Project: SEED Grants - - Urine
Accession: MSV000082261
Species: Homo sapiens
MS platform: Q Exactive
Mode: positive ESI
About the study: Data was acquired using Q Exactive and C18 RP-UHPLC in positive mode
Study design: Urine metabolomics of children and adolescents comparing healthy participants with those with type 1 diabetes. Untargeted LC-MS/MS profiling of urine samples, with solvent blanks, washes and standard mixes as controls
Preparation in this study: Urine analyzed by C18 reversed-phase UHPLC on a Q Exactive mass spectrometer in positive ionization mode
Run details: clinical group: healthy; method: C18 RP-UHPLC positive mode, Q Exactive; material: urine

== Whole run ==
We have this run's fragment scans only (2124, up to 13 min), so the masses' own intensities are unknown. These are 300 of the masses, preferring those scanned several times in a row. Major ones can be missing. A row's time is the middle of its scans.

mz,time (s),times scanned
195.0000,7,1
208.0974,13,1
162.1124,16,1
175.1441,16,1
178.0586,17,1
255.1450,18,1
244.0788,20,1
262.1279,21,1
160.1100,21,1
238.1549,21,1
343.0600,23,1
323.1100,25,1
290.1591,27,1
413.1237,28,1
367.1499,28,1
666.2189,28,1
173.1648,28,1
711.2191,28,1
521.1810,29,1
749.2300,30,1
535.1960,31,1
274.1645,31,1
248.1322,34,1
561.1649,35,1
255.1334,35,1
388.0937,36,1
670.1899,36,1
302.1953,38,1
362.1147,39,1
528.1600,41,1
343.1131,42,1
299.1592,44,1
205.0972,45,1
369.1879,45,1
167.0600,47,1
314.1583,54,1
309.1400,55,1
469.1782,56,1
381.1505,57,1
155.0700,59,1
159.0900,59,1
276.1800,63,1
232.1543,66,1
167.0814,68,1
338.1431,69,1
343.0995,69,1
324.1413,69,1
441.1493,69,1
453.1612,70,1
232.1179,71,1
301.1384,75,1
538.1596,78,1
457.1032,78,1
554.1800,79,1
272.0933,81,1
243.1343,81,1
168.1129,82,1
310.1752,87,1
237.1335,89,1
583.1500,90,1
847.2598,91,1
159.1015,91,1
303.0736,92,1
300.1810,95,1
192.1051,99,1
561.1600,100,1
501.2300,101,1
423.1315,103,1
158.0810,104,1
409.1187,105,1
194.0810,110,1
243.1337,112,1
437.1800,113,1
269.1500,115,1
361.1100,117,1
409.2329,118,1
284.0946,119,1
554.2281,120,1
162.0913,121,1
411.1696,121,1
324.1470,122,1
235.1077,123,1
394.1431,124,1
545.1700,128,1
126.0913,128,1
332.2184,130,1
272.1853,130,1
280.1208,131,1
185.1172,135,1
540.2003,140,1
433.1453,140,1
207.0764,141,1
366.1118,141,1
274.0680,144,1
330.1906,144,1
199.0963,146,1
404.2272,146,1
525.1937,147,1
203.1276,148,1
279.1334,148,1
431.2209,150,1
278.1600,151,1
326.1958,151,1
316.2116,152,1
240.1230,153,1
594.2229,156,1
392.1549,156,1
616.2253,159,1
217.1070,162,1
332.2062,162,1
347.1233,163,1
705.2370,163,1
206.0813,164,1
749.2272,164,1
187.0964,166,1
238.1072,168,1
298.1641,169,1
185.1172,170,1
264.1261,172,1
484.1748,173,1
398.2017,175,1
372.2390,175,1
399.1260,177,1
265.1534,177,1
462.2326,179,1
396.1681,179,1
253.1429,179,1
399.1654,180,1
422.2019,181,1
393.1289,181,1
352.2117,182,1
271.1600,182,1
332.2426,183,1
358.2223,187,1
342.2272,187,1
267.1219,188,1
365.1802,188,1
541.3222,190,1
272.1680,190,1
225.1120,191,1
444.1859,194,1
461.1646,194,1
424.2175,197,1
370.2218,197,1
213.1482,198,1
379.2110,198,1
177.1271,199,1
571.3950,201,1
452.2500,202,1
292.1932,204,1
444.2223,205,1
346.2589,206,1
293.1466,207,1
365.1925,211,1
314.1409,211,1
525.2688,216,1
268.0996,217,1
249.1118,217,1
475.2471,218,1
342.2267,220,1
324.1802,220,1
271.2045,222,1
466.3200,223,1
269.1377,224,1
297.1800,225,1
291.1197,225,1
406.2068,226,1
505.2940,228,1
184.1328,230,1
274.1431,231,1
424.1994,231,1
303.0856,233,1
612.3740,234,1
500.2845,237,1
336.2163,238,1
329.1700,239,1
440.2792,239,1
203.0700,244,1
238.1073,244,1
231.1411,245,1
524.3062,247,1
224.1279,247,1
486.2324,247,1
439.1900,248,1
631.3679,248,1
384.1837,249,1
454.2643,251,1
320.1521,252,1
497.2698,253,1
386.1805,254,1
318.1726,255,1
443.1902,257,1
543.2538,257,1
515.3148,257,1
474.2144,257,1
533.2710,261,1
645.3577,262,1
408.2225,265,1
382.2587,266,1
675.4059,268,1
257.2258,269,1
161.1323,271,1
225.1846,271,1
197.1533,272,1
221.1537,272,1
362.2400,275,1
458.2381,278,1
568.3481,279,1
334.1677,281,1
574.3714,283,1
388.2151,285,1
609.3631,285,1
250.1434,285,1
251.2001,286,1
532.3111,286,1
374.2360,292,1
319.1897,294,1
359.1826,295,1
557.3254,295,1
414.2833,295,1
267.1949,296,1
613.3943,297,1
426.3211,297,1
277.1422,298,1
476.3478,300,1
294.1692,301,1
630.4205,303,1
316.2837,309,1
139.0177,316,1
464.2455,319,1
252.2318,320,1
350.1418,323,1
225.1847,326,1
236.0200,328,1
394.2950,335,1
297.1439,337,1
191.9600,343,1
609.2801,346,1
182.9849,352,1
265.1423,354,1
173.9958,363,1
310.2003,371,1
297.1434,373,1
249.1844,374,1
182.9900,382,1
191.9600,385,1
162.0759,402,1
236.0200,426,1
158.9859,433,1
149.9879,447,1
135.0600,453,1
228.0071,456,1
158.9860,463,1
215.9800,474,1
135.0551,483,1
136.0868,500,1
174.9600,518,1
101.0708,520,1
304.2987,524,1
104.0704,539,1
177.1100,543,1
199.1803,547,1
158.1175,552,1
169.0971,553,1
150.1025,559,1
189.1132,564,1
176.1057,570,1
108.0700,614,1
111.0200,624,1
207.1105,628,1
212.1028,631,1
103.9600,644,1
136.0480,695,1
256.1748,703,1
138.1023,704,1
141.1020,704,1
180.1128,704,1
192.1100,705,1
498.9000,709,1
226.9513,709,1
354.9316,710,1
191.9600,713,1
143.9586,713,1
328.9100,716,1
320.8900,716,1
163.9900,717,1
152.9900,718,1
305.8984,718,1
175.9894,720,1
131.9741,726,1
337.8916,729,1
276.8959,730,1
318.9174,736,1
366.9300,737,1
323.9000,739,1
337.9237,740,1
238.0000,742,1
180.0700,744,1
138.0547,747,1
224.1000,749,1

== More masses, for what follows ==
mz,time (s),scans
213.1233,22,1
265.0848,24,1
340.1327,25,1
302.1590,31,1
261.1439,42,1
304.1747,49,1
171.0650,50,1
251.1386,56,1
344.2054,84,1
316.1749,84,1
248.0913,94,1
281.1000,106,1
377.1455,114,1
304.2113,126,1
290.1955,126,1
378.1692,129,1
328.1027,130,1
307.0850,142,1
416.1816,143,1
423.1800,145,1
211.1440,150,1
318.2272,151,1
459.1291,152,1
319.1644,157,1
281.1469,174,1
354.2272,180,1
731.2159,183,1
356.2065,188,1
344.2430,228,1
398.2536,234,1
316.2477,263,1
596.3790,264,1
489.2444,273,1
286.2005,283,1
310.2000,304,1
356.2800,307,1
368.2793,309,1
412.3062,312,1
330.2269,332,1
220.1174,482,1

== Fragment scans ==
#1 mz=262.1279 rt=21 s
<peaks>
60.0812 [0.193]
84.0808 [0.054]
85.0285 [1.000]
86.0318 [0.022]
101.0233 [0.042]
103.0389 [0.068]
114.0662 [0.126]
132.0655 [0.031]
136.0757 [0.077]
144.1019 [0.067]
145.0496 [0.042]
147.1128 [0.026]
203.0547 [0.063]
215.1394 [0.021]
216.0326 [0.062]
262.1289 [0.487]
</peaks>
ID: Lipid: CAR 4:1;O2 (C11H19NO6, [M+H]+). The places of the oxygens and of any double bond are not determined.
Peak assignments: 60.0812: C3H10N+; 84.0808: C5H10N+; 85.0285: C4H5O2+; 101.0233: C4H5O3+; 103.0389: C4H7O3+; 136.0757: C8H10NO+; 144.1019: C7H14NO2+; 145.0496: C6H9O4+; 203.0547: C8H11O6+; 262.1289: C11H20NO6+ precursor

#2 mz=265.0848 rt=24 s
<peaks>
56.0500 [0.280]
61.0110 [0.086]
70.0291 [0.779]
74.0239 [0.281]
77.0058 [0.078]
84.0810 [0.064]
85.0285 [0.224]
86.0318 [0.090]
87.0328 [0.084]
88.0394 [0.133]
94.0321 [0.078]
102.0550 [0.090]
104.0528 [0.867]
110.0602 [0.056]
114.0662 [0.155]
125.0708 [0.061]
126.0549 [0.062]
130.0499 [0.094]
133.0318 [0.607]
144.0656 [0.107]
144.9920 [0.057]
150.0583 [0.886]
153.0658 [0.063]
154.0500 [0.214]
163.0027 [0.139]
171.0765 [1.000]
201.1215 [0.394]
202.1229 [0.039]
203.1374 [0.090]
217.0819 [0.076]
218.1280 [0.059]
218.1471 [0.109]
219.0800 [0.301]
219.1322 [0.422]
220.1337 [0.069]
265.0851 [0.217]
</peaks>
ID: [M+H]+ of C9H16N2O5S, probably CSCCC(NC(=O)CC(N)C(=O)O)C(=O)O.
Peak assignments: 56.0500: C3H6N+; 61.0110: C2H5S+; 70.0291: C3H4NO+; 74.0239: C2H4NO2+; 77.0058: C2H5OS+; 84.0810: C5H10N+; 85.0285: C4H5O2+; 88.0394: C3H6NO2+; 94.0321: C2H8NOS+; 102.0550: C4H8NO2+; 104.0528: C4H10NS+; 110.0602: C6H8NO+; 125.0708: C6H9N2O+; 126.0549: C6H8NO2+; 130.0499: C5H8NO3+; 133.0318: C5H9O2S+; 144.0656: C6H10NO3+; 150.0583: C5H12NO2S+; 153.0658: C7H9N2O2+; 154.0500: C7H8NO3+; 171.0765: C7H11N2O3+; 217.0819: C8H13N2O5+; 219.0800: C8H15N2O3S+; 265.0851: C9H17N2O5S+ precursor
Structure candidates for C9H16N2O5S [M+H]+, most likely first: CSCCC(NC(=O)CC(N)C(=O)O)C(=O)O, p=76%; other, p=24%

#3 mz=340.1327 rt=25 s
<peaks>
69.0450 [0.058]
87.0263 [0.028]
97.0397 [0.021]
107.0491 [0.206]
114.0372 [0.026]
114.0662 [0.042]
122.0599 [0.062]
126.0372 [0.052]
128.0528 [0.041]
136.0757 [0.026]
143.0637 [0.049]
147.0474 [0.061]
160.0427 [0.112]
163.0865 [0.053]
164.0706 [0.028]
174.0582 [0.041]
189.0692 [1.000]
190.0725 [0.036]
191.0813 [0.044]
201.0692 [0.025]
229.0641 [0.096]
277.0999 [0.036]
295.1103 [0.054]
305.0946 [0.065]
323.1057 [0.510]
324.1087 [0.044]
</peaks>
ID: [M+H]+ of C15H21N3O4S; best candidate, uncertain: CC1(C)SC(CNC(=O)C(N)c2ccc(O)cc2)NC1C(=O)O.
Peak assignments: 69.0450: C3H5N2+; 107.0491: C7H7O+; 114.0662: C4H8N3O+; 122.0599: C7H8NO+; 126.0372: C6H8NS+; 128.0528: C6H10NS+; 143.0637: C6H11N2S+; 147.0474: C6H11O2S+; 160.0427: C6H10NO2S+; 163.0865: C9H11N2O+; 174.0582: C7H12NO2S+; 189.0692: C7H13N2O2S+; 191.0813: C10H11N2O2+; 229.0641: C9H13N2O3S+; 295.1103: C14H19N2O3S+; 305.0946: C15H17N2O3S+; 323.1057: C15H19N2O4S+
Structure candidates for C15H21N3O4S [M+H]+, most likely first: CC1(C)SC(CNC(=O)C(N)c2ccc(O)cc2)NC1C(=O)O, p=61%; other, p=39%

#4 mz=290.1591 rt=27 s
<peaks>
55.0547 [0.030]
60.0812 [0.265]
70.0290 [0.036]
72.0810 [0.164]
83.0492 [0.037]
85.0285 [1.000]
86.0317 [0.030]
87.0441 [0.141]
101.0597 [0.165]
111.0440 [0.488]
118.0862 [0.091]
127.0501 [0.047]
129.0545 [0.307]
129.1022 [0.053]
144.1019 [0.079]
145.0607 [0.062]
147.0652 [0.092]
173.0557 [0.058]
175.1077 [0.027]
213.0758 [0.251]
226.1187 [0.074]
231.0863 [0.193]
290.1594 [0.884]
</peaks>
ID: Lipid: CAR 6:1;O2 (C13H23NO6, [M+H]+).
Peak assignments: 60.0812: C3H10N+; 72.0810: C4H10N+; 85.0285: C4H5O2+; 87.0441: C4H7O2+; 101.0597: C5H9O2+; 111.0440: C6H7O2+; 118.0862: C5H12NO2+; 129.0545: C6H9O3+; 144.1019: C7H14NO2+; 147.0652: C6H11O4+; 213.0758: C10H13O5+; 231.0863: C10H15O6+; 290.1594: C13H24NO6+ precursor

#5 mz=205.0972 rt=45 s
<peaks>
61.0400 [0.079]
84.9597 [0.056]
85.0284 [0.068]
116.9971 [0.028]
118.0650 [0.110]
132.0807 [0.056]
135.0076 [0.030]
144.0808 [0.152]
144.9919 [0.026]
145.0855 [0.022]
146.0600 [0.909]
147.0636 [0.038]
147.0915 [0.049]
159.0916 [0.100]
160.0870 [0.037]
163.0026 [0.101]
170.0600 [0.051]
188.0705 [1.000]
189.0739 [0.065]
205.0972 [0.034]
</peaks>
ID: Neutral formula C11H12N2O2 ([M+H]+); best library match Tryptophan, SMILES c1(CC(N)C(=O)O)c[nH]c2ccccc12. The spectrum does not separate it from O=C(O)CNCc1c[nH]c2ccccc12.
Peak assignments: 118.0650: C8H8N+; 132.0807: C9H10N+; 144.0808: C10H10N+; 146.0600: C9H8NO+; 159.0916: C10H11N2+; 170.0600: C11H8NO+; 188.0705: C11H10NO2+; 205.0972: C11H13N2O2+ precursor

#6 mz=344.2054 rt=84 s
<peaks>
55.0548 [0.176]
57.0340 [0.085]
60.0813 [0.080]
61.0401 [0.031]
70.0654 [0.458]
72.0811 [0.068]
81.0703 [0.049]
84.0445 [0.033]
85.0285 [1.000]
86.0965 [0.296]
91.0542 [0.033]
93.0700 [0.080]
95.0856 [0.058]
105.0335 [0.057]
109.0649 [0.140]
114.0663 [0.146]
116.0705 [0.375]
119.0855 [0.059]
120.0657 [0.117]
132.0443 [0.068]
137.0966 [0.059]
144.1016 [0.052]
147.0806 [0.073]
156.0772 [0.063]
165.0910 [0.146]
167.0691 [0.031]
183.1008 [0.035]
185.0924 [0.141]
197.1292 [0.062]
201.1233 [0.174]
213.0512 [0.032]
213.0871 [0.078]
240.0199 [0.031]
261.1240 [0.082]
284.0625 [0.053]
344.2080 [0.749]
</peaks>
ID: Lipid: CAR 10:2;O2 (C17H29NO6, [M+H]+).
Peak assignments: 55.0548: C4H7+; 57.0340: C3H5O+; 60.0813: C3H10N+; 70.0654: C4H8N+; 72.0811: C4H10N+; 81.0703: C6H9+; 85.0285: C4H5O2+; 86.0965: C5H12N+; 93.0700: C7H9+; 95.0856: C7H11+; 105.0335: C7H5O+; 109.0649: C7H9O+; 116.0705: C5H10NO2+; 119.0855: C9H11+; 120.0657: C4H10NO3+; 132.0443: C8H6NO+; 137.0966: C9H13O+; 144.1016: C7H14NO2+; 147.0806: C10H11O+; 165.0910: C10H13O2+; 344.2080: C17H30NO6+ precursor

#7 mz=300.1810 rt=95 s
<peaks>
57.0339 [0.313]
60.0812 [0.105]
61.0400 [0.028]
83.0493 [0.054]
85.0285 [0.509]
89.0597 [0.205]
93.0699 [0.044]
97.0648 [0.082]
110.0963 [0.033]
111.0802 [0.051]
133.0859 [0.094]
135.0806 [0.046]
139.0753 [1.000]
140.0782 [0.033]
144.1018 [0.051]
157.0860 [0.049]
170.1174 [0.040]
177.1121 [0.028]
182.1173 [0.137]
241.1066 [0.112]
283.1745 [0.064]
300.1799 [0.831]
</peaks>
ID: Fragments are those of a acylcarnitine. Mass fits CAR 8:2;O, C15H25NO5, as [M+H]+.
Peak assignments: 57.0339: C3H5O+; 60.0812: C3H10N+; 83.0493: C5H7O+; 85.0285: C4H5O2+; 89.0597: C4H9O2+; 93.0699: C7H9+; 97.0648: C6H9O+; 111.0802: C7H11O+; 133.0859: C6H13O3+; 135.0806: C9H11O+; 139.0753: C8H11O2+; 144.1018: C7H14NO2+; 157.0860: C8H13O3+; 170.1174: C9H16NO2+; 182.1173: C10H16NO2+; 241.1066: C12H17O5+; 300.1799: C15H26NO5+ precursor

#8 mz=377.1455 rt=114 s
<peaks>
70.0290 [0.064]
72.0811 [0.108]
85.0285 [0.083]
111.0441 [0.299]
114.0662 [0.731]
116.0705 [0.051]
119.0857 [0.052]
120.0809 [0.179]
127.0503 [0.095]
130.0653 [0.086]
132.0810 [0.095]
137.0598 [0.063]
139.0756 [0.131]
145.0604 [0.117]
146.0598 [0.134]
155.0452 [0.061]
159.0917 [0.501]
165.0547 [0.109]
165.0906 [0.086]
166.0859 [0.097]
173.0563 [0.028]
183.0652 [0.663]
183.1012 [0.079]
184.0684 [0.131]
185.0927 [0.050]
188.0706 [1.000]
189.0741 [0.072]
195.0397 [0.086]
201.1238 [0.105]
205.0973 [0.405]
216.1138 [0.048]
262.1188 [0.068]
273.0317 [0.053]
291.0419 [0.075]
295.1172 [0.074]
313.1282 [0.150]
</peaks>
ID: [M+H]+ of C17H20N4O6; probably NC(CC(=O)O)C(=O)NCC(=O)NC(Cc1c[nH]c2ccccc12)C(=O)O or a near isomer.
Peak assignments: 70.0290: C3H4NO+; 72.0811: C4H10N+; 85.0285: C4H5O2+; 111.0441: C6H7O2+; 114.0662: C4H8N3O+; 119.0857: C9H11+; 120.0809: C8H10N+; 127.0503: C5H7N2O2+; 130.0653: C9H8N+; 132.0810: C9H10N+; 137.0598: C8H9O2+; 139.0756: C8H11O2+; 145.0604: C5H9N2O3+; 146.0598: C9H8NO+; 155.0452: C6H7N2O3+; 159.0917: C10H11N2+; 165.0547: C9H9O3+; 165.0906: C10H13O2+; 166.0859: C9H12NO2+; 183.0652: C9H11O4+; 183.1012: C10H15O3+; 185.0927: C8H13N2O3+; 188.0706: C11H10NO2+; 195.0397: C8H7N2O4+; 201.1238: C9H17N2O3+; 205.0973: C11H13N2O2+; 216.1138: C12H14N3O+; 262.1188: C13H16N3O3+; 295.1172: C15H19O6+; 313.1282: C16H17N4O3+

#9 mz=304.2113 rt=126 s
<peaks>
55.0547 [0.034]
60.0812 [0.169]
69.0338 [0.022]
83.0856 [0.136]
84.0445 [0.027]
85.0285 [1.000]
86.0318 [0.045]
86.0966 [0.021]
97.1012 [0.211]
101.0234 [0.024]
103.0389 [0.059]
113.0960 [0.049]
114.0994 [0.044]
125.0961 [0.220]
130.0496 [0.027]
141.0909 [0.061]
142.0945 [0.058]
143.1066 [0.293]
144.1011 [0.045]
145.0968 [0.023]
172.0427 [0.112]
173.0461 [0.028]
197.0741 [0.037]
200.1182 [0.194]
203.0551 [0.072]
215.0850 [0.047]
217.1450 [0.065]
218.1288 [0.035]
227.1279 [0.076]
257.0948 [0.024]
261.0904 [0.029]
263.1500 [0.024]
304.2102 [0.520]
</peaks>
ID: acylcarnitine; CAR 8:0;O; C15H29NO5; [M+H]+.
Peak assignments: 60.0812: C3H10N+; 83.0856: C6H11+; 85.0285: C4H5O2+; 97.1012: C7H13+; 103.0389: C4H7O3+; 113.0960: C7H13O+; 125.0961: C8H13O+; 141.0909: C8H13O2+; 143.1066: C8H15O2+; 144.1011: C7H14NO2+; 227.1279: C12H19O4+; 304.2102: C15H30NO5+ precursor

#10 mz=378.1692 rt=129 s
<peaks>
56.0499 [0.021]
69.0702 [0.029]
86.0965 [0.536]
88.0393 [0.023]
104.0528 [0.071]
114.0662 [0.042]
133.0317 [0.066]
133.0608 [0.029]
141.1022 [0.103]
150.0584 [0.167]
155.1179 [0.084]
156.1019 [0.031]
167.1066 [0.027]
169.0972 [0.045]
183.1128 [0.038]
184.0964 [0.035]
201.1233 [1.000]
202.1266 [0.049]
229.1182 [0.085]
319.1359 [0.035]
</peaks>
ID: Tentatively Asp-Leu-Met, CSCCC(NC(=O)C(CC(C)C)NC(=O)C(N)CC(=O)O)C(=O)O or a related isomer (C15H27N3O6S, [M+H]+). Likely class: Polypeptides.
Peak assignments: 86.0965: C5H12N+; 104.0528: C4H10NS+; 114.0662: C4H8N3O+; 133.0317: C5H9O2S+; 141.1022: C7H13N2O+; 150.0584: C5H12NO2S+; 155.1179: C8H15N2O+; 169.0972: C8H13N2O2+; 201.1233: C9H17N2O3+; 229.1182: C10H17N2O4+
Structure candidates for C15H27N3O6S [M+H]+, most likely first: Asp-Leu-Met, CSCCC(NC(=O)C(CC(C)C)NC(=O)C(N)CC(=O)O)C(=O)O, p=18%; Asp-Ile-Met, CCC(C)C(NC(=O)C(N)CC(=O)O)C(=O)NC(CCSC)C(=O)O, p=5%; other, p=77%

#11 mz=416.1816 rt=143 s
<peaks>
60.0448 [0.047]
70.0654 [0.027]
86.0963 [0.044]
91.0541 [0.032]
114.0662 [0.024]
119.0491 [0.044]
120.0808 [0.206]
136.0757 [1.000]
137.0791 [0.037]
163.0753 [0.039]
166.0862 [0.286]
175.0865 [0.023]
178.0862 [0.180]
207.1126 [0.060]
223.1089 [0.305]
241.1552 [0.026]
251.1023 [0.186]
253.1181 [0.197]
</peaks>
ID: [M+H]+ of C21H25N3O6; probably Tyr-Ser-Phe, NC(Cc1ccc(O)cc1)C(=O)NC(CO)C(=O)NC(Cc1ccccc1)C(=O)O or a near isomer.
Peak assignments: 60.0448: C2H6NO+; 86.0963: C5H12N+; 119.0491: C8H7O+; 120.0808: C8H10N+; 136.0757: C8H10NO+; 166.0862: C9H12NO2+; 178.0862: C10H12NO2+; 207.1126: C11H15N2O2+; 251.1023: C12H15N2O4+; 253.1181: C12H17N2O4+

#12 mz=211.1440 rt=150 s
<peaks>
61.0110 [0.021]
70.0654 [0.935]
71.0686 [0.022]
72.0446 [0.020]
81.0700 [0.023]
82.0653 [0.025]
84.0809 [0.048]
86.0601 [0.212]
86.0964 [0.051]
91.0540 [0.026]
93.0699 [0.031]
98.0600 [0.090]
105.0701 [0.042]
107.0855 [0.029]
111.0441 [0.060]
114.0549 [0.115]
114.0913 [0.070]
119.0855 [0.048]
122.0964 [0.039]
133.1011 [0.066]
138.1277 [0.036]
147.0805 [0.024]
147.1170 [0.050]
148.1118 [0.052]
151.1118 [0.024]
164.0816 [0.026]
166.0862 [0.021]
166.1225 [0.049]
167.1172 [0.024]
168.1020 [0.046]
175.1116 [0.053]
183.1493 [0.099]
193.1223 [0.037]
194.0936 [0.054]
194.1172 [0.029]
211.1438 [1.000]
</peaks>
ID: [M+H]+ of C11H18N2O2; probably Cyclo(proline-leucine), CC(C)CC1NC(=O)C2CCCN2C1=O or a near isomer.
Peak assignments: 70.0654: C4H8N+; 84.0809: C5H10N+; 86.0601: C4H8NO+; 86.0964: C5H12N+; 98.0600: C5H8NO+; 105.0701: C8H9+; 111.0441: C6H7O2+; 114.0549: C5H8NO2+; 114.0913: C6H12NO+; 119.0855: C9H11+; 122.0964: C8H12N+; 133.1011: C10H13+; 148.1118: C10H14N+; 166.1225: C10H16NO+; 168.1020: C9H14NO2+; 183.1493: C10H19N2O+; 211.1438: C11H19N2O2+ precursor

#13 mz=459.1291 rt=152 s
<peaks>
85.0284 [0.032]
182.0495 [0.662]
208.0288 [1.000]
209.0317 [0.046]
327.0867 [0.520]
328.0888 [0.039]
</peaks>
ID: [M+H]+ of C16H22N6O8S, probably CSc1nc(NC(=O)NC(C(=O)O)C(C)O)c2ncn(C3OC(CO)C(O)C3O)c2n1. Likely class: Purine nucleosides.
Peak assignments: 182.0495: C6H8N5S+; 208.0288: C7H6N5OS+; 327.0867: C11H15N6O4S+
Structure candidates for C16H22N6O8S [M+H]+, most likely first: CSc1nc(NC(=O)NC(C(=O)O)C(C)O)c2ncn(C3OC(CO)C(O)C3O)c2n1, p=74%; other, p=26%

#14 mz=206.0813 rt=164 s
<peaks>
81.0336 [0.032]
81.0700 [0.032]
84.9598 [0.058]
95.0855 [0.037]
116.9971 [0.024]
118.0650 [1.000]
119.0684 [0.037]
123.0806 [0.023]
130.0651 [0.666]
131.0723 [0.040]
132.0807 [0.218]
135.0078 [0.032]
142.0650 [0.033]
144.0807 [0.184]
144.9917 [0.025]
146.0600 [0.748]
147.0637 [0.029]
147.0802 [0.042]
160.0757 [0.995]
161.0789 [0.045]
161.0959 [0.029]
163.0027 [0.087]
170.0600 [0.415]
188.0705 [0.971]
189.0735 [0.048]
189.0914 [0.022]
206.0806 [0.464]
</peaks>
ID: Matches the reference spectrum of Indolelactic acid. Formula C11H11NO3, ion [M+H]+, structure O=C(O)C(O)Cc1c[nH]c2ccccc12.
Peak assignments: 118.0650: C8H8N+; 130.0651: C9H8N+ indolylmethyl (quinolinium); 132.0807: C9H10N+; 142.0650: C10H8N+; 144.0807: C10H10N+; 146.0600: C9H8NO+; 160.0757: C10H10NO+; 170.0600: C11H8NO+; 188.0705: C11H10NO2+; 206.0806: C11H12NO3+ precursor

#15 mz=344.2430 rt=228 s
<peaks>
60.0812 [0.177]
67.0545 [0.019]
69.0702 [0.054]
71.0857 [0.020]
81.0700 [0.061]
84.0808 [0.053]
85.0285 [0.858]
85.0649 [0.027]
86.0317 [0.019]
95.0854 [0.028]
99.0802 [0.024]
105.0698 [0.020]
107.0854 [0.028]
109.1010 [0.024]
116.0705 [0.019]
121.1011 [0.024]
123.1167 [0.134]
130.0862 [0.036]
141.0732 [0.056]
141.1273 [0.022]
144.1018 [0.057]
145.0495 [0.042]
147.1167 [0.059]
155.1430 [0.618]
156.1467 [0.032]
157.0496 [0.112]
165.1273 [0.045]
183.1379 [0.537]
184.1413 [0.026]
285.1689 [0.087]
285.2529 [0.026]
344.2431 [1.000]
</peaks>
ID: [M+H]+ of CAR 11:1;O, C18H33NO5 (rule-based lipid annotation).
Peak assignments: 60.0812: C3H10N+; 69.0702: C5H9+; 81.0700: C6H9+; 84.0808: C5H10N+; 85.0285: C4H5O2+; 123.1167: C9H15+; 130.0862: C6H12NO2+; 144.1018: C7H14NO2+; 145.0495: C6H9O4+; 147.1167: C11H15+; 155.1430: C10H19O+; 157.0496: C7H9O4+; 165.1273: C11H17O+; 183.1379: C11H19O2+; 285.1689: C15H25O5+; 344.2431: C18H34NO5+ precursor

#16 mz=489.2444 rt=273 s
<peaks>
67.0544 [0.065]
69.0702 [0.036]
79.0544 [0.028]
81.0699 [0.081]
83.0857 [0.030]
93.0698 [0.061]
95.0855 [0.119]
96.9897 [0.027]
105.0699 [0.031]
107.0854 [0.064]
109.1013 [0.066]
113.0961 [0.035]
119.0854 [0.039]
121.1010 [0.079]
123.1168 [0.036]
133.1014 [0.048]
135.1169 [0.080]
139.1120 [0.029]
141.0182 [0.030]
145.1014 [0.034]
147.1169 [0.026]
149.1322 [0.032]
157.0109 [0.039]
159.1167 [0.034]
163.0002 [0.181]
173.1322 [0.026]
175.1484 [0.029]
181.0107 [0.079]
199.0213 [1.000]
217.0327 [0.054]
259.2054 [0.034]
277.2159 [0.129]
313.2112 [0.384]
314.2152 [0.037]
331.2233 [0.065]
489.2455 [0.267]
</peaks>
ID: Androsterone glucuronide, CC12CCC3C(CCC4CC(OC5OC(C(=O)O)C(O)C(O)C5O)CCC43C)C1CCC2=O or a close isomer (C25H38O8, [M+Na]+). Likely class: Steroids and steroid derivatives.
Peak assignments: 67.0544: C5H7+; 81.0699: C6H9+; 93.0698: C7H9+; 95.0855: C7H11+; 107.0854: C8H11+; 109.1013: C8H13+; 121.1010: C9H13+; 133.1014: C10H13+; 135.1169: C10H15+; 163.0002: C6H4NaO4+; 181.0107: C6H6NaO5+; 199.0213: C6H8NaO6+; 217.0327: C6H10NaO7+; 277.2159: C18H29O2+; 331.2233: C19H32NaO3+; 489.2455: C25H38NaO8+ precursor
Structure candidates for C25H38O8 [M+Na]+, most likely first: Androsterone glucuronide, CC12CCC3C(CCC4CC(OC5OC(C(=O)O)C(O)C(O)C5O)CCC43C)C1CCC2=O, p=49%; 5alpha-dihydrotestosterone 17-O-(beta-glucuronate), CC12CCC(=O)CC1CCC1C2CCC2(C)C(OC3OC(C(=O)O)C(O)C(O)C3O)CCC12, p=5%; other, p=46%

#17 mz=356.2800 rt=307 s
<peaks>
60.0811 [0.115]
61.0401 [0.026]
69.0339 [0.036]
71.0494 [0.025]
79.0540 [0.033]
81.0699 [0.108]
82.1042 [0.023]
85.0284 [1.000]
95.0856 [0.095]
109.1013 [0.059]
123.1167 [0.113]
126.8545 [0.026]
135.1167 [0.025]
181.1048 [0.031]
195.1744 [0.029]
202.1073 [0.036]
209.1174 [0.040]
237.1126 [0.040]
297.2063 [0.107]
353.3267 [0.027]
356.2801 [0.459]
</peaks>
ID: [M+H]+ of CAR 13:1, C20H37NO4 (rule-based lipid annotation). Double-bond position and branching are not determined.
Peak assignments: 60.0811: C3H10N+; 81.0699: C6H9+; 85.0284: C4H5O2+; 95.0856: C7H11+; 109.1013: C8H13+; 123.1167: C9H15+; 297.2063: C17H29O4+; 356.2801: C20H38NO4+ precursor

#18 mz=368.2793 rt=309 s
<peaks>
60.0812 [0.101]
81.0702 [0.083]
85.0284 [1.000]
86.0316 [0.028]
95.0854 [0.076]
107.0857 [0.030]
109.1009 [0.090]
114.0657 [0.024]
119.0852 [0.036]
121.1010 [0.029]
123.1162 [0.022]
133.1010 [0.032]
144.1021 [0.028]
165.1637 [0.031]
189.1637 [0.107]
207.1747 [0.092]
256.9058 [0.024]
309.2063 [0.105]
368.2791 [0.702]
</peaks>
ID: Level 3: CAR 14:2 | C21H37NO4 | [M+H]+.
Peak assignments: 60.0812: C3H10N+; 81.0702: C6H9+; 85.0284: C4H5O2+; 95.0854: C7H11+; 109.1009: C8H13+; 189.1637: C14H21+; 207.1747: C14H23O+; 309.2063: C18H29O4+; 368.2791: C21H38NO4+ precursor

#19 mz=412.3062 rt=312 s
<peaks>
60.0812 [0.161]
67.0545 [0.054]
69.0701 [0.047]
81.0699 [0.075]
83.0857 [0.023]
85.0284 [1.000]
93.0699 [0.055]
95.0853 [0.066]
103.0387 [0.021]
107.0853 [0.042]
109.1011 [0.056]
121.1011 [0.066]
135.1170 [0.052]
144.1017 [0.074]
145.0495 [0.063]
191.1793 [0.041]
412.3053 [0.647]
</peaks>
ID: [M+H]+ of CAR 16:2;O, C23H41NO5 (rule-based lipid annotation). Only the carbons, unsaturation and extra oxygens of the chain are known.
Peak assignments: 60.0812: C3H10N+; 67.0545: C5H7+; 69.0701: C5H9+; 81.0699: C6H9+; 85.0284: C4H5O2+; 93.0699: C7H9+; 95.0853: C7H11+; 107.0853: C8H11+; 109.1011: C8H13+; 121.1011: C9H13+; 135.1170: C10H15+; 144.1017: C7H14NO2+; 145.0495: C6H9O4+; 191.1793: C14H23+; 412.3053: C23H42NO5+ precursor

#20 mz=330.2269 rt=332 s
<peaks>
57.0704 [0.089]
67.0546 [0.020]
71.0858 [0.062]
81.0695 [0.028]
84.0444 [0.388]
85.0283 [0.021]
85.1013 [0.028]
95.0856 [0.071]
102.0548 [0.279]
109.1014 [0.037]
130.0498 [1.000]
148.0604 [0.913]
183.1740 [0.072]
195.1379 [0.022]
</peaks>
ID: Putatively glutamate dodecanoic acid (C17H31NO5, [M+H]+): C(C)CCCCCCCCCC(=O)NC(CCC(=O)O)C(=O)O Branching and double-bond position are not determined by this spectrum.
Peak assignments: 57.0704: C4H9+; 67.0546: C5H7+; 71.0858: C5H11+; 81.0695: C6H9+; 84.0444: C4H6NO+; 85.1013: C6H13+; 95.0856: C7H11+; 102.0548: C4H8NO2+; 109.1014: C8H13+; 130.0498: C5H8NO3+; 148.0604: C5H10NO4+; 183.1740: C12H23O+

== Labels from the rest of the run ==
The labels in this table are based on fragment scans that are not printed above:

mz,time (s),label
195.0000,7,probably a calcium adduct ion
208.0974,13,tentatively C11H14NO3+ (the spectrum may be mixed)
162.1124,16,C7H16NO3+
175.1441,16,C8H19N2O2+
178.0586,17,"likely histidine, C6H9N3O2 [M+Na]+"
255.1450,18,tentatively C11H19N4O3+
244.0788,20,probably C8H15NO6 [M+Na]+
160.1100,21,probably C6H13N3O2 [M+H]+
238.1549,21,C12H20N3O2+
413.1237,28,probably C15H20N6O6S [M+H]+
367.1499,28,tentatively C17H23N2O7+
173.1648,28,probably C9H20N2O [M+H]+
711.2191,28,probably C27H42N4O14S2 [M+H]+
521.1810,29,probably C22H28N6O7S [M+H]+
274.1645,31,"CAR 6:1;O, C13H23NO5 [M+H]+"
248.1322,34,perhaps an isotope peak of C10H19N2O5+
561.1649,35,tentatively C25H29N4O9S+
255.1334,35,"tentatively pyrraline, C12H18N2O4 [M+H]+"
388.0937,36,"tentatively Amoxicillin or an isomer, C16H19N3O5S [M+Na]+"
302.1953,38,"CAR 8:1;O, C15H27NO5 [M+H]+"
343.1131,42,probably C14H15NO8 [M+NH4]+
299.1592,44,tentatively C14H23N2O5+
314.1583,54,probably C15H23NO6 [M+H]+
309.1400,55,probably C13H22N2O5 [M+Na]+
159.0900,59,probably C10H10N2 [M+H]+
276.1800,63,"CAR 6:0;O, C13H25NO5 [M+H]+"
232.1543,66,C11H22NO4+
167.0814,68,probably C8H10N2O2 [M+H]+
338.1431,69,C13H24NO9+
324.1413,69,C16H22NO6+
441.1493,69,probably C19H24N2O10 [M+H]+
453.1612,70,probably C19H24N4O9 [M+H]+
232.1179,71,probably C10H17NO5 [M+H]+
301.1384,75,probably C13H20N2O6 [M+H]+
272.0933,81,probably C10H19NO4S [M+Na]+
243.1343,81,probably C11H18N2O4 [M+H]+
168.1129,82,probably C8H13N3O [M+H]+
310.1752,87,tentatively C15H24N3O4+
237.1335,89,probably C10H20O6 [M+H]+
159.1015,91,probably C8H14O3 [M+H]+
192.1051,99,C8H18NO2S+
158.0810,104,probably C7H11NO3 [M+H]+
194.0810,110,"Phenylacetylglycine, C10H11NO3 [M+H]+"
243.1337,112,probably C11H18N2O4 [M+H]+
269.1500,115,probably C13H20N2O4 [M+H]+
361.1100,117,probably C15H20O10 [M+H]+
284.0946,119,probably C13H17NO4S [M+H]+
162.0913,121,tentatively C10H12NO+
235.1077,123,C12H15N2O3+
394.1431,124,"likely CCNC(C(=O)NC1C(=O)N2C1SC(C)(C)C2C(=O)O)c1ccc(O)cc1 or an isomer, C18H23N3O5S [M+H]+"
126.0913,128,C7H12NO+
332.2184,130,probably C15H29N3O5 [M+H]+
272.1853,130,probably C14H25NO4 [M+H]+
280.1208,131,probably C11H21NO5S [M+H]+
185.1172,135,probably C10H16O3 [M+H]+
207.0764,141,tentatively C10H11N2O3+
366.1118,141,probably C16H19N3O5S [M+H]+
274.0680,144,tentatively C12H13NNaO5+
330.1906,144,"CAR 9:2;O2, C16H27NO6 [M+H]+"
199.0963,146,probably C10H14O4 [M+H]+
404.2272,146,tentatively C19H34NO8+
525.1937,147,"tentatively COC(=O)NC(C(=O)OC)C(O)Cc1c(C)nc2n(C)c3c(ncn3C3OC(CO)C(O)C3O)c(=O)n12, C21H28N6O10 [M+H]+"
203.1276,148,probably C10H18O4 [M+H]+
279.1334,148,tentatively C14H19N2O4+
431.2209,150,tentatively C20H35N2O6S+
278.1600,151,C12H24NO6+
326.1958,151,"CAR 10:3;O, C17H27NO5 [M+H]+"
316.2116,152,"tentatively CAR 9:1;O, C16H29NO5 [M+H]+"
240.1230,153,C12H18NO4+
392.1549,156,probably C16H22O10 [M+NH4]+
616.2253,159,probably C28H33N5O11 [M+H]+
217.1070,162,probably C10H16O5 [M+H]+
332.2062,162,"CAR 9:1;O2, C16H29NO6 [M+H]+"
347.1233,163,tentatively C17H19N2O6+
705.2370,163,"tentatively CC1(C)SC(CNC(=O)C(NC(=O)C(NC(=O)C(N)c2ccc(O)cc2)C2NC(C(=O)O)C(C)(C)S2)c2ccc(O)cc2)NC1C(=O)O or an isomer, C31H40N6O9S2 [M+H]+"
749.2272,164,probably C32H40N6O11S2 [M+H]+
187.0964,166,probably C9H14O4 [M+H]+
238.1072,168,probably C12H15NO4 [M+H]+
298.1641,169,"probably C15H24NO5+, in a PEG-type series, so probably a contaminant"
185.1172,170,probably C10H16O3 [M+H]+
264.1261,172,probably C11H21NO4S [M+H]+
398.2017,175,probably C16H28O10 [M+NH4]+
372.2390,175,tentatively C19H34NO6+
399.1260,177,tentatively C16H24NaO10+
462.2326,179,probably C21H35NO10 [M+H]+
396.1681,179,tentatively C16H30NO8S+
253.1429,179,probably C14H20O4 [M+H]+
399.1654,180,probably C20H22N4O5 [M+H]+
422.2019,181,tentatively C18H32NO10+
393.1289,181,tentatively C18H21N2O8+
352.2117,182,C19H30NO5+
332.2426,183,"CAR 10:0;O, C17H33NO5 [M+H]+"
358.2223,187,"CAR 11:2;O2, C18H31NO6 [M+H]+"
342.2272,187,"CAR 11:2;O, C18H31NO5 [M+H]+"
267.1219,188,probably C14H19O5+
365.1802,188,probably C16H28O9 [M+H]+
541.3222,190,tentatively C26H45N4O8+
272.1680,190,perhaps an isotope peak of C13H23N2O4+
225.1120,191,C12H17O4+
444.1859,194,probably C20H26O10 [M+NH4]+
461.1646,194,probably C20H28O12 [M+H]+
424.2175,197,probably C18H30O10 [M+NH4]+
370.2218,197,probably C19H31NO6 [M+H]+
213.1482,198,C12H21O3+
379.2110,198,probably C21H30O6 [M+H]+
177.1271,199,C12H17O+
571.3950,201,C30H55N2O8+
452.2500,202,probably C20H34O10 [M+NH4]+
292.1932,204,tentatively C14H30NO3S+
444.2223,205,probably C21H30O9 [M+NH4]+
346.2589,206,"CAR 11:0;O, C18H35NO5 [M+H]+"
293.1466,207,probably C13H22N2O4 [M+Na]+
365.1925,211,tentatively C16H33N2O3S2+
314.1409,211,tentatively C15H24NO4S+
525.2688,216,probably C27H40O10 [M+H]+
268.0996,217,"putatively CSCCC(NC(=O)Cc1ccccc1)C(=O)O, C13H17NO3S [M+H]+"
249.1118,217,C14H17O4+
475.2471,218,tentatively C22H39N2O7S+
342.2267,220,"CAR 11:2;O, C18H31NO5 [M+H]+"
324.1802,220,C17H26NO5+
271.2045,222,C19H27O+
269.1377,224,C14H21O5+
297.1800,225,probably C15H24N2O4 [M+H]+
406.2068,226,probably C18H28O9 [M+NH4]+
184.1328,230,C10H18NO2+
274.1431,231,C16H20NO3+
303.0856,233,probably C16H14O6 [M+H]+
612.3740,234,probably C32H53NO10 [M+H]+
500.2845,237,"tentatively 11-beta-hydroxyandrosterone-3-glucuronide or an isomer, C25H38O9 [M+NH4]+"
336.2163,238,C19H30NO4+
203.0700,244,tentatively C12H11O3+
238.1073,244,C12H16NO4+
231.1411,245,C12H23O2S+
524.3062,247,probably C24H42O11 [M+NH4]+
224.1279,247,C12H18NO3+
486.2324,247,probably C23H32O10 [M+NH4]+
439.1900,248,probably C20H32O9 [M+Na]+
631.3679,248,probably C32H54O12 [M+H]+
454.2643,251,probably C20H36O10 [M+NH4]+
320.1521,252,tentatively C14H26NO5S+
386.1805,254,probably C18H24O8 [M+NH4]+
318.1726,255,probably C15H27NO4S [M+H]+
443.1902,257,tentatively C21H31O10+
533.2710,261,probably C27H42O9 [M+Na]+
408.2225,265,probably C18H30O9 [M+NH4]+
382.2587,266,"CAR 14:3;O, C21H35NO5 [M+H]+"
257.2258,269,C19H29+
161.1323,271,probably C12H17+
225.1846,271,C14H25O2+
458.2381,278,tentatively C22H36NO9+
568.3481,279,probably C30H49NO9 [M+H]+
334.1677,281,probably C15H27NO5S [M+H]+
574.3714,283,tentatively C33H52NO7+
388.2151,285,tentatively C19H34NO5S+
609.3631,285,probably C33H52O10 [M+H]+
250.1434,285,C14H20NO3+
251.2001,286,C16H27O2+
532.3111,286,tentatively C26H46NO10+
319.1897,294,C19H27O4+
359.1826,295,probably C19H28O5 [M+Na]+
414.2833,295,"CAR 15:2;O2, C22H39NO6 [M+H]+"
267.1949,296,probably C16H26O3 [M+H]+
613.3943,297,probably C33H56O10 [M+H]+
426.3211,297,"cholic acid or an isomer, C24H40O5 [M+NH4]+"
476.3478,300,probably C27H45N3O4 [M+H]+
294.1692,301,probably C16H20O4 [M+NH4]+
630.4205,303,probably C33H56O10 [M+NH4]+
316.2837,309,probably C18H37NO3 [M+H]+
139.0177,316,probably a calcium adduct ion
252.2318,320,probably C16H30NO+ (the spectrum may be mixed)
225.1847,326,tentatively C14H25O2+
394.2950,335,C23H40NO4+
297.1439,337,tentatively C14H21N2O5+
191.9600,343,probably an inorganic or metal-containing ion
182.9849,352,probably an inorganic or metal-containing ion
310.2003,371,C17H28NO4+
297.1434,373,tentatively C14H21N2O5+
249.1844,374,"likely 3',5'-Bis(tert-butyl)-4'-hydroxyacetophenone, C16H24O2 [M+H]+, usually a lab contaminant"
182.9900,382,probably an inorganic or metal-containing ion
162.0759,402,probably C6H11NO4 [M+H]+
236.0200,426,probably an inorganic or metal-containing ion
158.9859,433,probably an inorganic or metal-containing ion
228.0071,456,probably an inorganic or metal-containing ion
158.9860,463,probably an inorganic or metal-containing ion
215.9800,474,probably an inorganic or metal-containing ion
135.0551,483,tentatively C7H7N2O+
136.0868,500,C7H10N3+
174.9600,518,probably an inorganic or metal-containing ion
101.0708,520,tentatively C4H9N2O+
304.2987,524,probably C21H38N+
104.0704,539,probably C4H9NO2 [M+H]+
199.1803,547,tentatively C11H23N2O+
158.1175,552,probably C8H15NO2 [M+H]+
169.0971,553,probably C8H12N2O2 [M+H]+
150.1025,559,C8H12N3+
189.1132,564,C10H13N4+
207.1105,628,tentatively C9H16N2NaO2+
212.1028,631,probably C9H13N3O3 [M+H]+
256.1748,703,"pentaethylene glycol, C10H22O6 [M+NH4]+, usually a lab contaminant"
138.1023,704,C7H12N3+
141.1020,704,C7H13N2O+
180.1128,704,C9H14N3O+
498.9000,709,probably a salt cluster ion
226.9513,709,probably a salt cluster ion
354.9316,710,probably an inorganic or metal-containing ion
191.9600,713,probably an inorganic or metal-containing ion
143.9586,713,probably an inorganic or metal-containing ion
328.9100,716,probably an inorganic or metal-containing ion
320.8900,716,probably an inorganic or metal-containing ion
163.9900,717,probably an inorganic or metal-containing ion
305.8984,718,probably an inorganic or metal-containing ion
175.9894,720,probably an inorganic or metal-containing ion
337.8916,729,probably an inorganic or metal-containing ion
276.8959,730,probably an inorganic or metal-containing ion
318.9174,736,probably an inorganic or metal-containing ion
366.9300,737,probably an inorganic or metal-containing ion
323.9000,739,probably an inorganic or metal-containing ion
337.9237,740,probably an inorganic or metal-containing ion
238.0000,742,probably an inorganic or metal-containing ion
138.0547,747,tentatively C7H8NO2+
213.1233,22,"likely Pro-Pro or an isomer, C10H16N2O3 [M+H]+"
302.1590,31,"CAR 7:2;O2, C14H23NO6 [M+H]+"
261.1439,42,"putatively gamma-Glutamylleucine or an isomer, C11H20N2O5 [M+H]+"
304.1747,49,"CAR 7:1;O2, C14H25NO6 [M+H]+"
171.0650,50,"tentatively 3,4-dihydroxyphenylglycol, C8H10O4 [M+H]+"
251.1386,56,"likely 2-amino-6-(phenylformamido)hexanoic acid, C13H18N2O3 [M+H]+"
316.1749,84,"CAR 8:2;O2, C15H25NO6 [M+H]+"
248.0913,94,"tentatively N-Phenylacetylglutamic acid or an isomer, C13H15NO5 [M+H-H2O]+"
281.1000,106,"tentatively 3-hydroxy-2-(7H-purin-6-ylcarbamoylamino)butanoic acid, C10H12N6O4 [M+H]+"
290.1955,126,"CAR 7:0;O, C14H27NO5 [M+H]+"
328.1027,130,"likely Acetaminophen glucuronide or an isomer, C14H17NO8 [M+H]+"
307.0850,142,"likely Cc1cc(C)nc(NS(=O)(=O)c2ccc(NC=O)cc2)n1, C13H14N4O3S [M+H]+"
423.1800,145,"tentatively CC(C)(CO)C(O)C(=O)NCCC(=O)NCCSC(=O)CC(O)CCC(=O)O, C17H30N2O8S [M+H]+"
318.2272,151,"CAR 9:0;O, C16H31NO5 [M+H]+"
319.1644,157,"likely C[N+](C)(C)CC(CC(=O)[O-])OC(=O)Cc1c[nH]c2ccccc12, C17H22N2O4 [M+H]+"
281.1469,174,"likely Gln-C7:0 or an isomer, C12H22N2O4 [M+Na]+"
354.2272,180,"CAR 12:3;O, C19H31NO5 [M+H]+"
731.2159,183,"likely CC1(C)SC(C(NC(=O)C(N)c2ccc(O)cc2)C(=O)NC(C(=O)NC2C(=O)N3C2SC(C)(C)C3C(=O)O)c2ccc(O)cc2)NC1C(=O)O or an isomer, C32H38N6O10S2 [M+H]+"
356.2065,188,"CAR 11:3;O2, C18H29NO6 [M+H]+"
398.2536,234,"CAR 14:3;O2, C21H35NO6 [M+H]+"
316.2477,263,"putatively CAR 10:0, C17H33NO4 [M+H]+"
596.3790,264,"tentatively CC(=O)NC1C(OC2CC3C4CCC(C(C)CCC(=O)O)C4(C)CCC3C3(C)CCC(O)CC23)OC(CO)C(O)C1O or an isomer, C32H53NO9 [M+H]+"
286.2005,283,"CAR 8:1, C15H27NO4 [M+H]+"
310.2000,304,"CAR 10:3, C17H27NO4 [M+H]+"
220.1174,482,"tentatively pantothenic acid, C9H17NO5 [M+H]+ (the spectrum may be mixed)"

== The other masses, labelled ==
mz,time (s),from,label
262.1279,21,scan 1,"CAR 4:1;O2, C11H19NO6 [M+H]+"
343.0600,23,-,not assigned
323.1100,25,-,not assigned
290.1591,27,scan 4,"CAR 6:1;O2, C13H23NO6 [M+H]+"
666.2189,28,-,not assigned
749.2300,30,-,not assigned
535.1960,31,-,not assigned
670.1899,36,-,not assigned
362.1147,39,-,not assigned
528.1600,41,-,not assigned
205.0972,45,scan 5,"putatively Tryptophan or an isomer, C11H12N2O2 [M+H]+"
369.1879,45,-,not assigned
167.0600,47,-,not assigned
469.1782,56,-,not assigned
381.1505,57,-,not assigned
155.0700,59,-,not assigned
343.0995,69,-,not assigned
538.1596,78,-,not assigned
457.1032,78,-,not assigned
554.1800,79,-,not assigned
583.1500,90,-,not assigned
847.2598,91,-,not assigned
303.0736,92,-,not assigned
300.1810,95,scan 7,"CAR 8:2;O, C15H25NO5 [M+H]+"
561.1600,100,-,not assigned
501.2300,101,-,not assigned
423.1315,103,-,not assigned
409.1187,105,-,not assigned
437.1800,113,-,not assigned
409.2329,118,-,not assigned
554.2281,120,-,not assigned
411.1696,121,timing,probably [M+NH4]+ of the molecule that gives 394.1431 (C18H23N3O5S)
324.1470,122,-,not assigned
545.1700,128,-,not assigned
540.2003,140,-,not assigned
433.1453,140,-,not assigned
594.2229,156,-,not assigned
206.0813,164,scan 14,"putatively Indolelactic acid, C11H11NO3 [M+H]+"
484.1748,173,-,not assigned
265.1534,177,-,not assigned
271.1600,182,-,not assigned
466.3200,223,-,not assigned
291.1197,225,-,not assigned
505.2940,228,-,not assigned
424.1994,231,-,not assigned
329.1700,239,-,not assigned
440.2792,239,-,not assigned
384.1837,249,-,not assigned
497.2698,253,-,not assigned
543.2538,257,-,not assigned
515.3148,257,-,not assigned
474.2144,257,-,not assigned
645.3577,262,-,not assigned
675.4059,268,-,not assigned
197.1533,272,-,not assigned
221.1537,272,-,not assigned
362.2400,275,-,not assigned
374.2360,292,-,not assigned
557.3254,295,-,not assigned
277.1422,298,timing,probably [M+H]+ of the molecule that gives 294.1692 (C16H20O4)
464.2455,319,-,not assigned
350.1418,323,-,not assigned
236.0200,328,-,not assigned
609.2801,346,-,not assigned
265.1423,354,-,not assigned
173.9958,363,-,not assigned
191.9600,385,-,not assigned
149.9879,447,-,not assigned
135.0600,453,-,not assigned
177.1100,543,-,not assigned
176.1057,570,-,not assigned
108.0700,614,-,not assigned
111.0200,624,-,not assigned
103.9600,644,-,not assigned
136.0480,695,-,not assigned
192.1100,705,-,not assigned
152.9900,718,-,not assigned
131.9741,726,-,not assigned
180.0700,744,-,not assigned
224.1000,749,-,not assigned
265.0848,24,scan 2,"likely CSCCC(NC(=O)CC(N)C(=O)O)C(=O)O, C9H16N2O5S [M+H]+"
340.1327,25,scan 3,"tentatively CC1(C)SC(CNC(=O)C(N)c2ccc(O)cc2)NC1C(=O)O, C15H21N3O4S [M+H]+"
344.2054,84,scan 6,"CAR 10:2;O2, C17H29NO6 [M+H]+"
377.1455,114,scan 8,"likely NC(CC(=O)O)C(=O)NCC(=O)NC(Cc1c[nH]c2ccccc12)C(=O)O or an isomer, C17H20N4O6 [M+H]+"
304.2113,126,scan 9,"CAR 8:0;O, C15H29NO5 [M+H]+"
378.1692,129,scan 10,"tentatively Asp-Leu-Met or an isomer, C15H27N3O6S [M+H]+"
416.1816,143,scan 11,"likely Tyr-Ser-Phe or an isomer, C21H25N3O6 [M+H]+"
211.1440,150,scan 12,"likely Cyclo(proline-leucine) or an isomer, C11H18N2O2 [M+H]+"
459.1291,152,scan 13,"likely CSc1nc(NC(=O)NC(C(=O)O)C(C)O)c2ncn(C3OC(CO)C(O)C3O)c2n1, C16H22N6O8S [M+H]+"
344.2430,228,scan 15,"CAR 11:1;O, C18H33NO5 [M+H]+"
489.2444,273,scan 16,"Androsterone glucuronide or an isomer, C25H38O8 [M+Na]+"
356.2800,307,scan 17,"CAR 13:1, C20H37NO4 [M+H]+"
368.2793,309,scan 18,"CAR 14:2, C21H37NO4 [M+H]+"
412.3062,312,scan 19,"CAR 16:2;O, C23H41NO5 [M+H]+"
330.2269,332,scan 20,"putatively glutamate dodecanoic acid or an isomer, C17H31NO5 [M+H]+"

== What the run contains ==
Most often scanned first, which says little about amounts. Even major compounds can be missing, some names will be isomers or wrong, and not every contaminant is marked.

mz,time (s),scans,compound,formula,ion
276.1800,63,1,CAR 6:0;O,C13H25NO5,[M+H]+
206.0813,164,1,putatively Indolelactic acid,C11H11NO3,[M+H]+
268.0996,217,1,putatively CSCCC(NC(=O)Cc1ccccc1)C(=O)O,C13H17NO3S,[M+H]+
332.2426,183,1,CAR 10:0;O,C17H33NO5,[M+H]+
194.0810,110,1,Phenylacetylglycine,C10H11NO3,[M+H]+
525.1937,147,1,tentatively COC(=O)NC(C(=O)OC)C(O)Cc1c(C)nc2n(C)c3c(ncn3C3OC(CO)C(O)C3O)c(=O)n12,C21H28N6O10,[M+H]+
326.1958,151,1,CAR 10:3;O,C17H27NO5,[M+H]+
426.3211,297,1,cholic acid or an isomer,C24H40O5,[M+NH4]+
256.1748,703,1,"pentaethylene glycol, usually a lab contaminant",C10H22O6,[M+NH4]+
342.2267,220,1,CAR 11:2;O,C18H31NO5,[M+H]+
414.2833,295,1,CAR 15:2;O2,C22H39NO6,[M+H]+
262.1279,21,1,CAR 4:1;O2,C11H19NO6,[M+H]+
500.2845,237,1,tentatively 11-beta-hydroxyandrosterone-3-glucuronide or an isomer,C25H38O9,[M+NH4]+
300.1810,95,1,CAR 8:2;O,C15H25NO5,[M+H]+
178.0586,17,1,likely histidine,C6H9N3O2,[M+Na]+
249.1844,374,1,"likely 3',5'-Bis(tert-butyl)-4'-hydroxyacetophenone, usually a lab contaminant",C16H24O2,[M+H]+
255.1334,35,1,tentatively pyrraline,C12H18N2O4,[M+H]+
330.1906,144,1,CAR 9:2;O2,C16H27NO6,[M+H]+
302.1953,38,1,CAR 8:1;O,C15H27NO5,[M+H]+
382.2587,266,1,CAR 14:3;O,C21H35NO5,[M+H]+
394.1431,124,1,likely CCNC(C(=O)NC1C(=O)N2C1SC(C)(C)C2C(=O)O)c1ccc(O)cc1 or an isomer,C18H23N3O5S,[M+H]+
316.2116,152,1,tentatively CAR 9:1;O,C16H29NO5,[M+H]+
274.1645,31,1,CAR 6:1;O,C13H23NO5,[M+H]+
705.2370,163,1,tentatively CC1(C)SC(CNC(=O)C(NC(=O)C(NC(=O)C(N)c2ccc(O)cc2)C2NC(C(=O)O)C(C)(C)S2)c2ccc(O)cc2)NC1C(=O)O or an isomer,C31H40N6O9S2,[M+H]+
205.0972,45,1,putatively Tryptophan or an isomer,C11H12N2O2,[M+H]+
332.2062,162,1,CAR 9:1;O2,C16H29NO6,[M+H]+
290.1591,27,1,CAR 6:1;O2,C13H23NO6,[M+H]+
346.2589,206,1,CAR 11:0;O,C18H35NO5,[M+H]+
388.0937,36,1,tentatively Amoxicillin or an isomer,C16H19N3O5S,[M+Na]+
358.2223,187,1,CAR 11:2;O2,C18H31NO6,[M+H]+
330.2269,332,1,putatively glutamate dodecanoic acid or an isomer,C17H31NO5,[M+H]+
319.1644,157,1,likely C[N+](C)(C)CC(CC(=O)[O-])OC(=O)Cc1c[nH]c2ccccc12,C17H22N2O4,[M+H]+
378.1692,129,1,tentatively Asp-Leu-Met or an isomer,C15H27N3O6S,[M+H]+
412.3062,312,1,CAR 16:2;O,C23H41NO5,[M+H]+
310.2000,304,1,CAR 10:3,C17H27NO4,[M+H]+
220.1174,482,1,tentatively pantothenic acid (the spectrum may be mixed),C9H17NO5,[M+H]+
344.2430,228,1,CAR 11:1;O,C18H33NO5,[M+H]+
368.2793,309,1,CAR 14:2,C21H37NO4,[M+H]+
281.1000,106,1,tentatively 3-hydroxy-2-(7H-purin-6-ylcarbamoylamino)butanoic acid,C10H12N6O4,[M+H]+
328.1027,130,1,likely Acetaminophen glucuronide or an isomer,C14H17NO8,[M+H]+
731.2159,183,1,likely CC1(C)SC(C(NC(=O)C(N)c2ccc(O)cc2)C(=O)NC(C(=O)NC2C(=O)N3C2SC(C)(C)C3C(=O)O)c2ccc(O)cc2)NC1C(=O)O or an isomer,C32H38N6O10S2,[M+H]+
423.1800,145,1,tentatively CC(C)(CO)C(O)C(=O)NCCC(=O)NCCSC(=O)CC(O)CCC(=O)O,C17H30N2O8S,[M+H]+
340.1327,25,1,tentatively CC1(C)SC(CNC(=O)C(N)c2ccc(O)cc2)NC1C(=O)O,C15H21N3O4S,[M+H]+
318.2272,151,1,CAR 9:0;O,C16H31NO5,[M+H]+
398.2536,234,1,CAR 14:3;O2,C21H35NO6,[M+H]+
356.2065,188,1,CAR 11:3;O2,C18H29NO6,[M+H]+
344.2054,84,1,CAR 10:2;O2,C17H29NO6,[M+H]+
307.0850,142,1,likely Cc1cc(C)nc(NS(=O)(=O)c2ccc(NC=O)cc2)n1,C13H14N4O3S,[M+H]+
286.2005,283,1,CAR 8:1,C15H27NO4,[M+H]+
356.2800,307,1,CAR 13:1,C20H37NO4,[M+H]+
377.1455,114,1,likely NC(CC(=O)O)C(=O)NCC(=O)NC(Cc1c[nH]c2ccccc12)C(=O)O or an isomer,C17H20N4O6,[M+H]+
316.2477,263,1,putatively CAR 10:0,C17H33NO4,[M+H]+
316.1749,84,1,CAR 8:2;O2,C15H25NO6,[M+H]+
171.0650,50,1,"tentatively 3,4-dihydroxyphenylglycol",C8H10O4,[M+H]+
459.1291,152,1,likely CSc1nc(NC(=O)NC(C(=O)O)C(C)O)c2ncn(C3OC(CO)C(O)C3O)c2n1,C16H22N6O8S,[M+H]+
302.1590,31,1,CAR 7:2;O2,C14H23NO6,[M+H]+
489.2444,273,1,Androsterone glucuronide or an isomer,C25H38O8,[M+Na]+
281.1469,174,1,likely Gln-C7:0 or an isomer,C12H22N2O4,[M+Na]+
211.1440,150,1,likely Cyclo(proline-leucine) or an isomer,C11H18N2O2,[M+H]+
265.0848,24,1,likely CSCCC(NC(=O)CC(N)C(=O)O)C(=O)O,C9H16N2O5S,[M+H]+
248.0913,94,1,tentatively N-Phenylacetylglutamic acid or an isomer,C13H15NO5,[M+H-H2O]+
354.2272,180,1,CAR 12:3;O,C19H31NO5,[M+H]+
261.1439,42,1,putatively gamma-Glutamylleucine or an isomer,C11H20N2O5,[M+H]+
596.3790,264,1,tentatively CC(=O)NC1C(OC2CC3C4CCC(C(C)CCC(=O)O)C4(C)CCC3C3(C)CCC(O)CC23)OC(CO)C(O)C1O or an isomer,C32H53NO9,[M+H]+
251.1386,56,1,likely 2-amino-6-(phenylformamido)hexanoic acid,C13H18N2O3,[M+H]+
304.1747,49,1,CAR 7:1;O2,C14H25NO6,[M+H]+
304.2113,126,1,CAR 8:0;O,C15H29NO5,[M+H]+
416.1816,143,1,likely Tyr-Ser-Phe or an isomer,C21H25N3O6,[M+H]+
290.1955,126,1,CAR 7:0;O,C14H27NO5,[M+H]+
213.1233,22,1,likely Pro-Pro or an isomer,C10H16N2O3,[M+H]+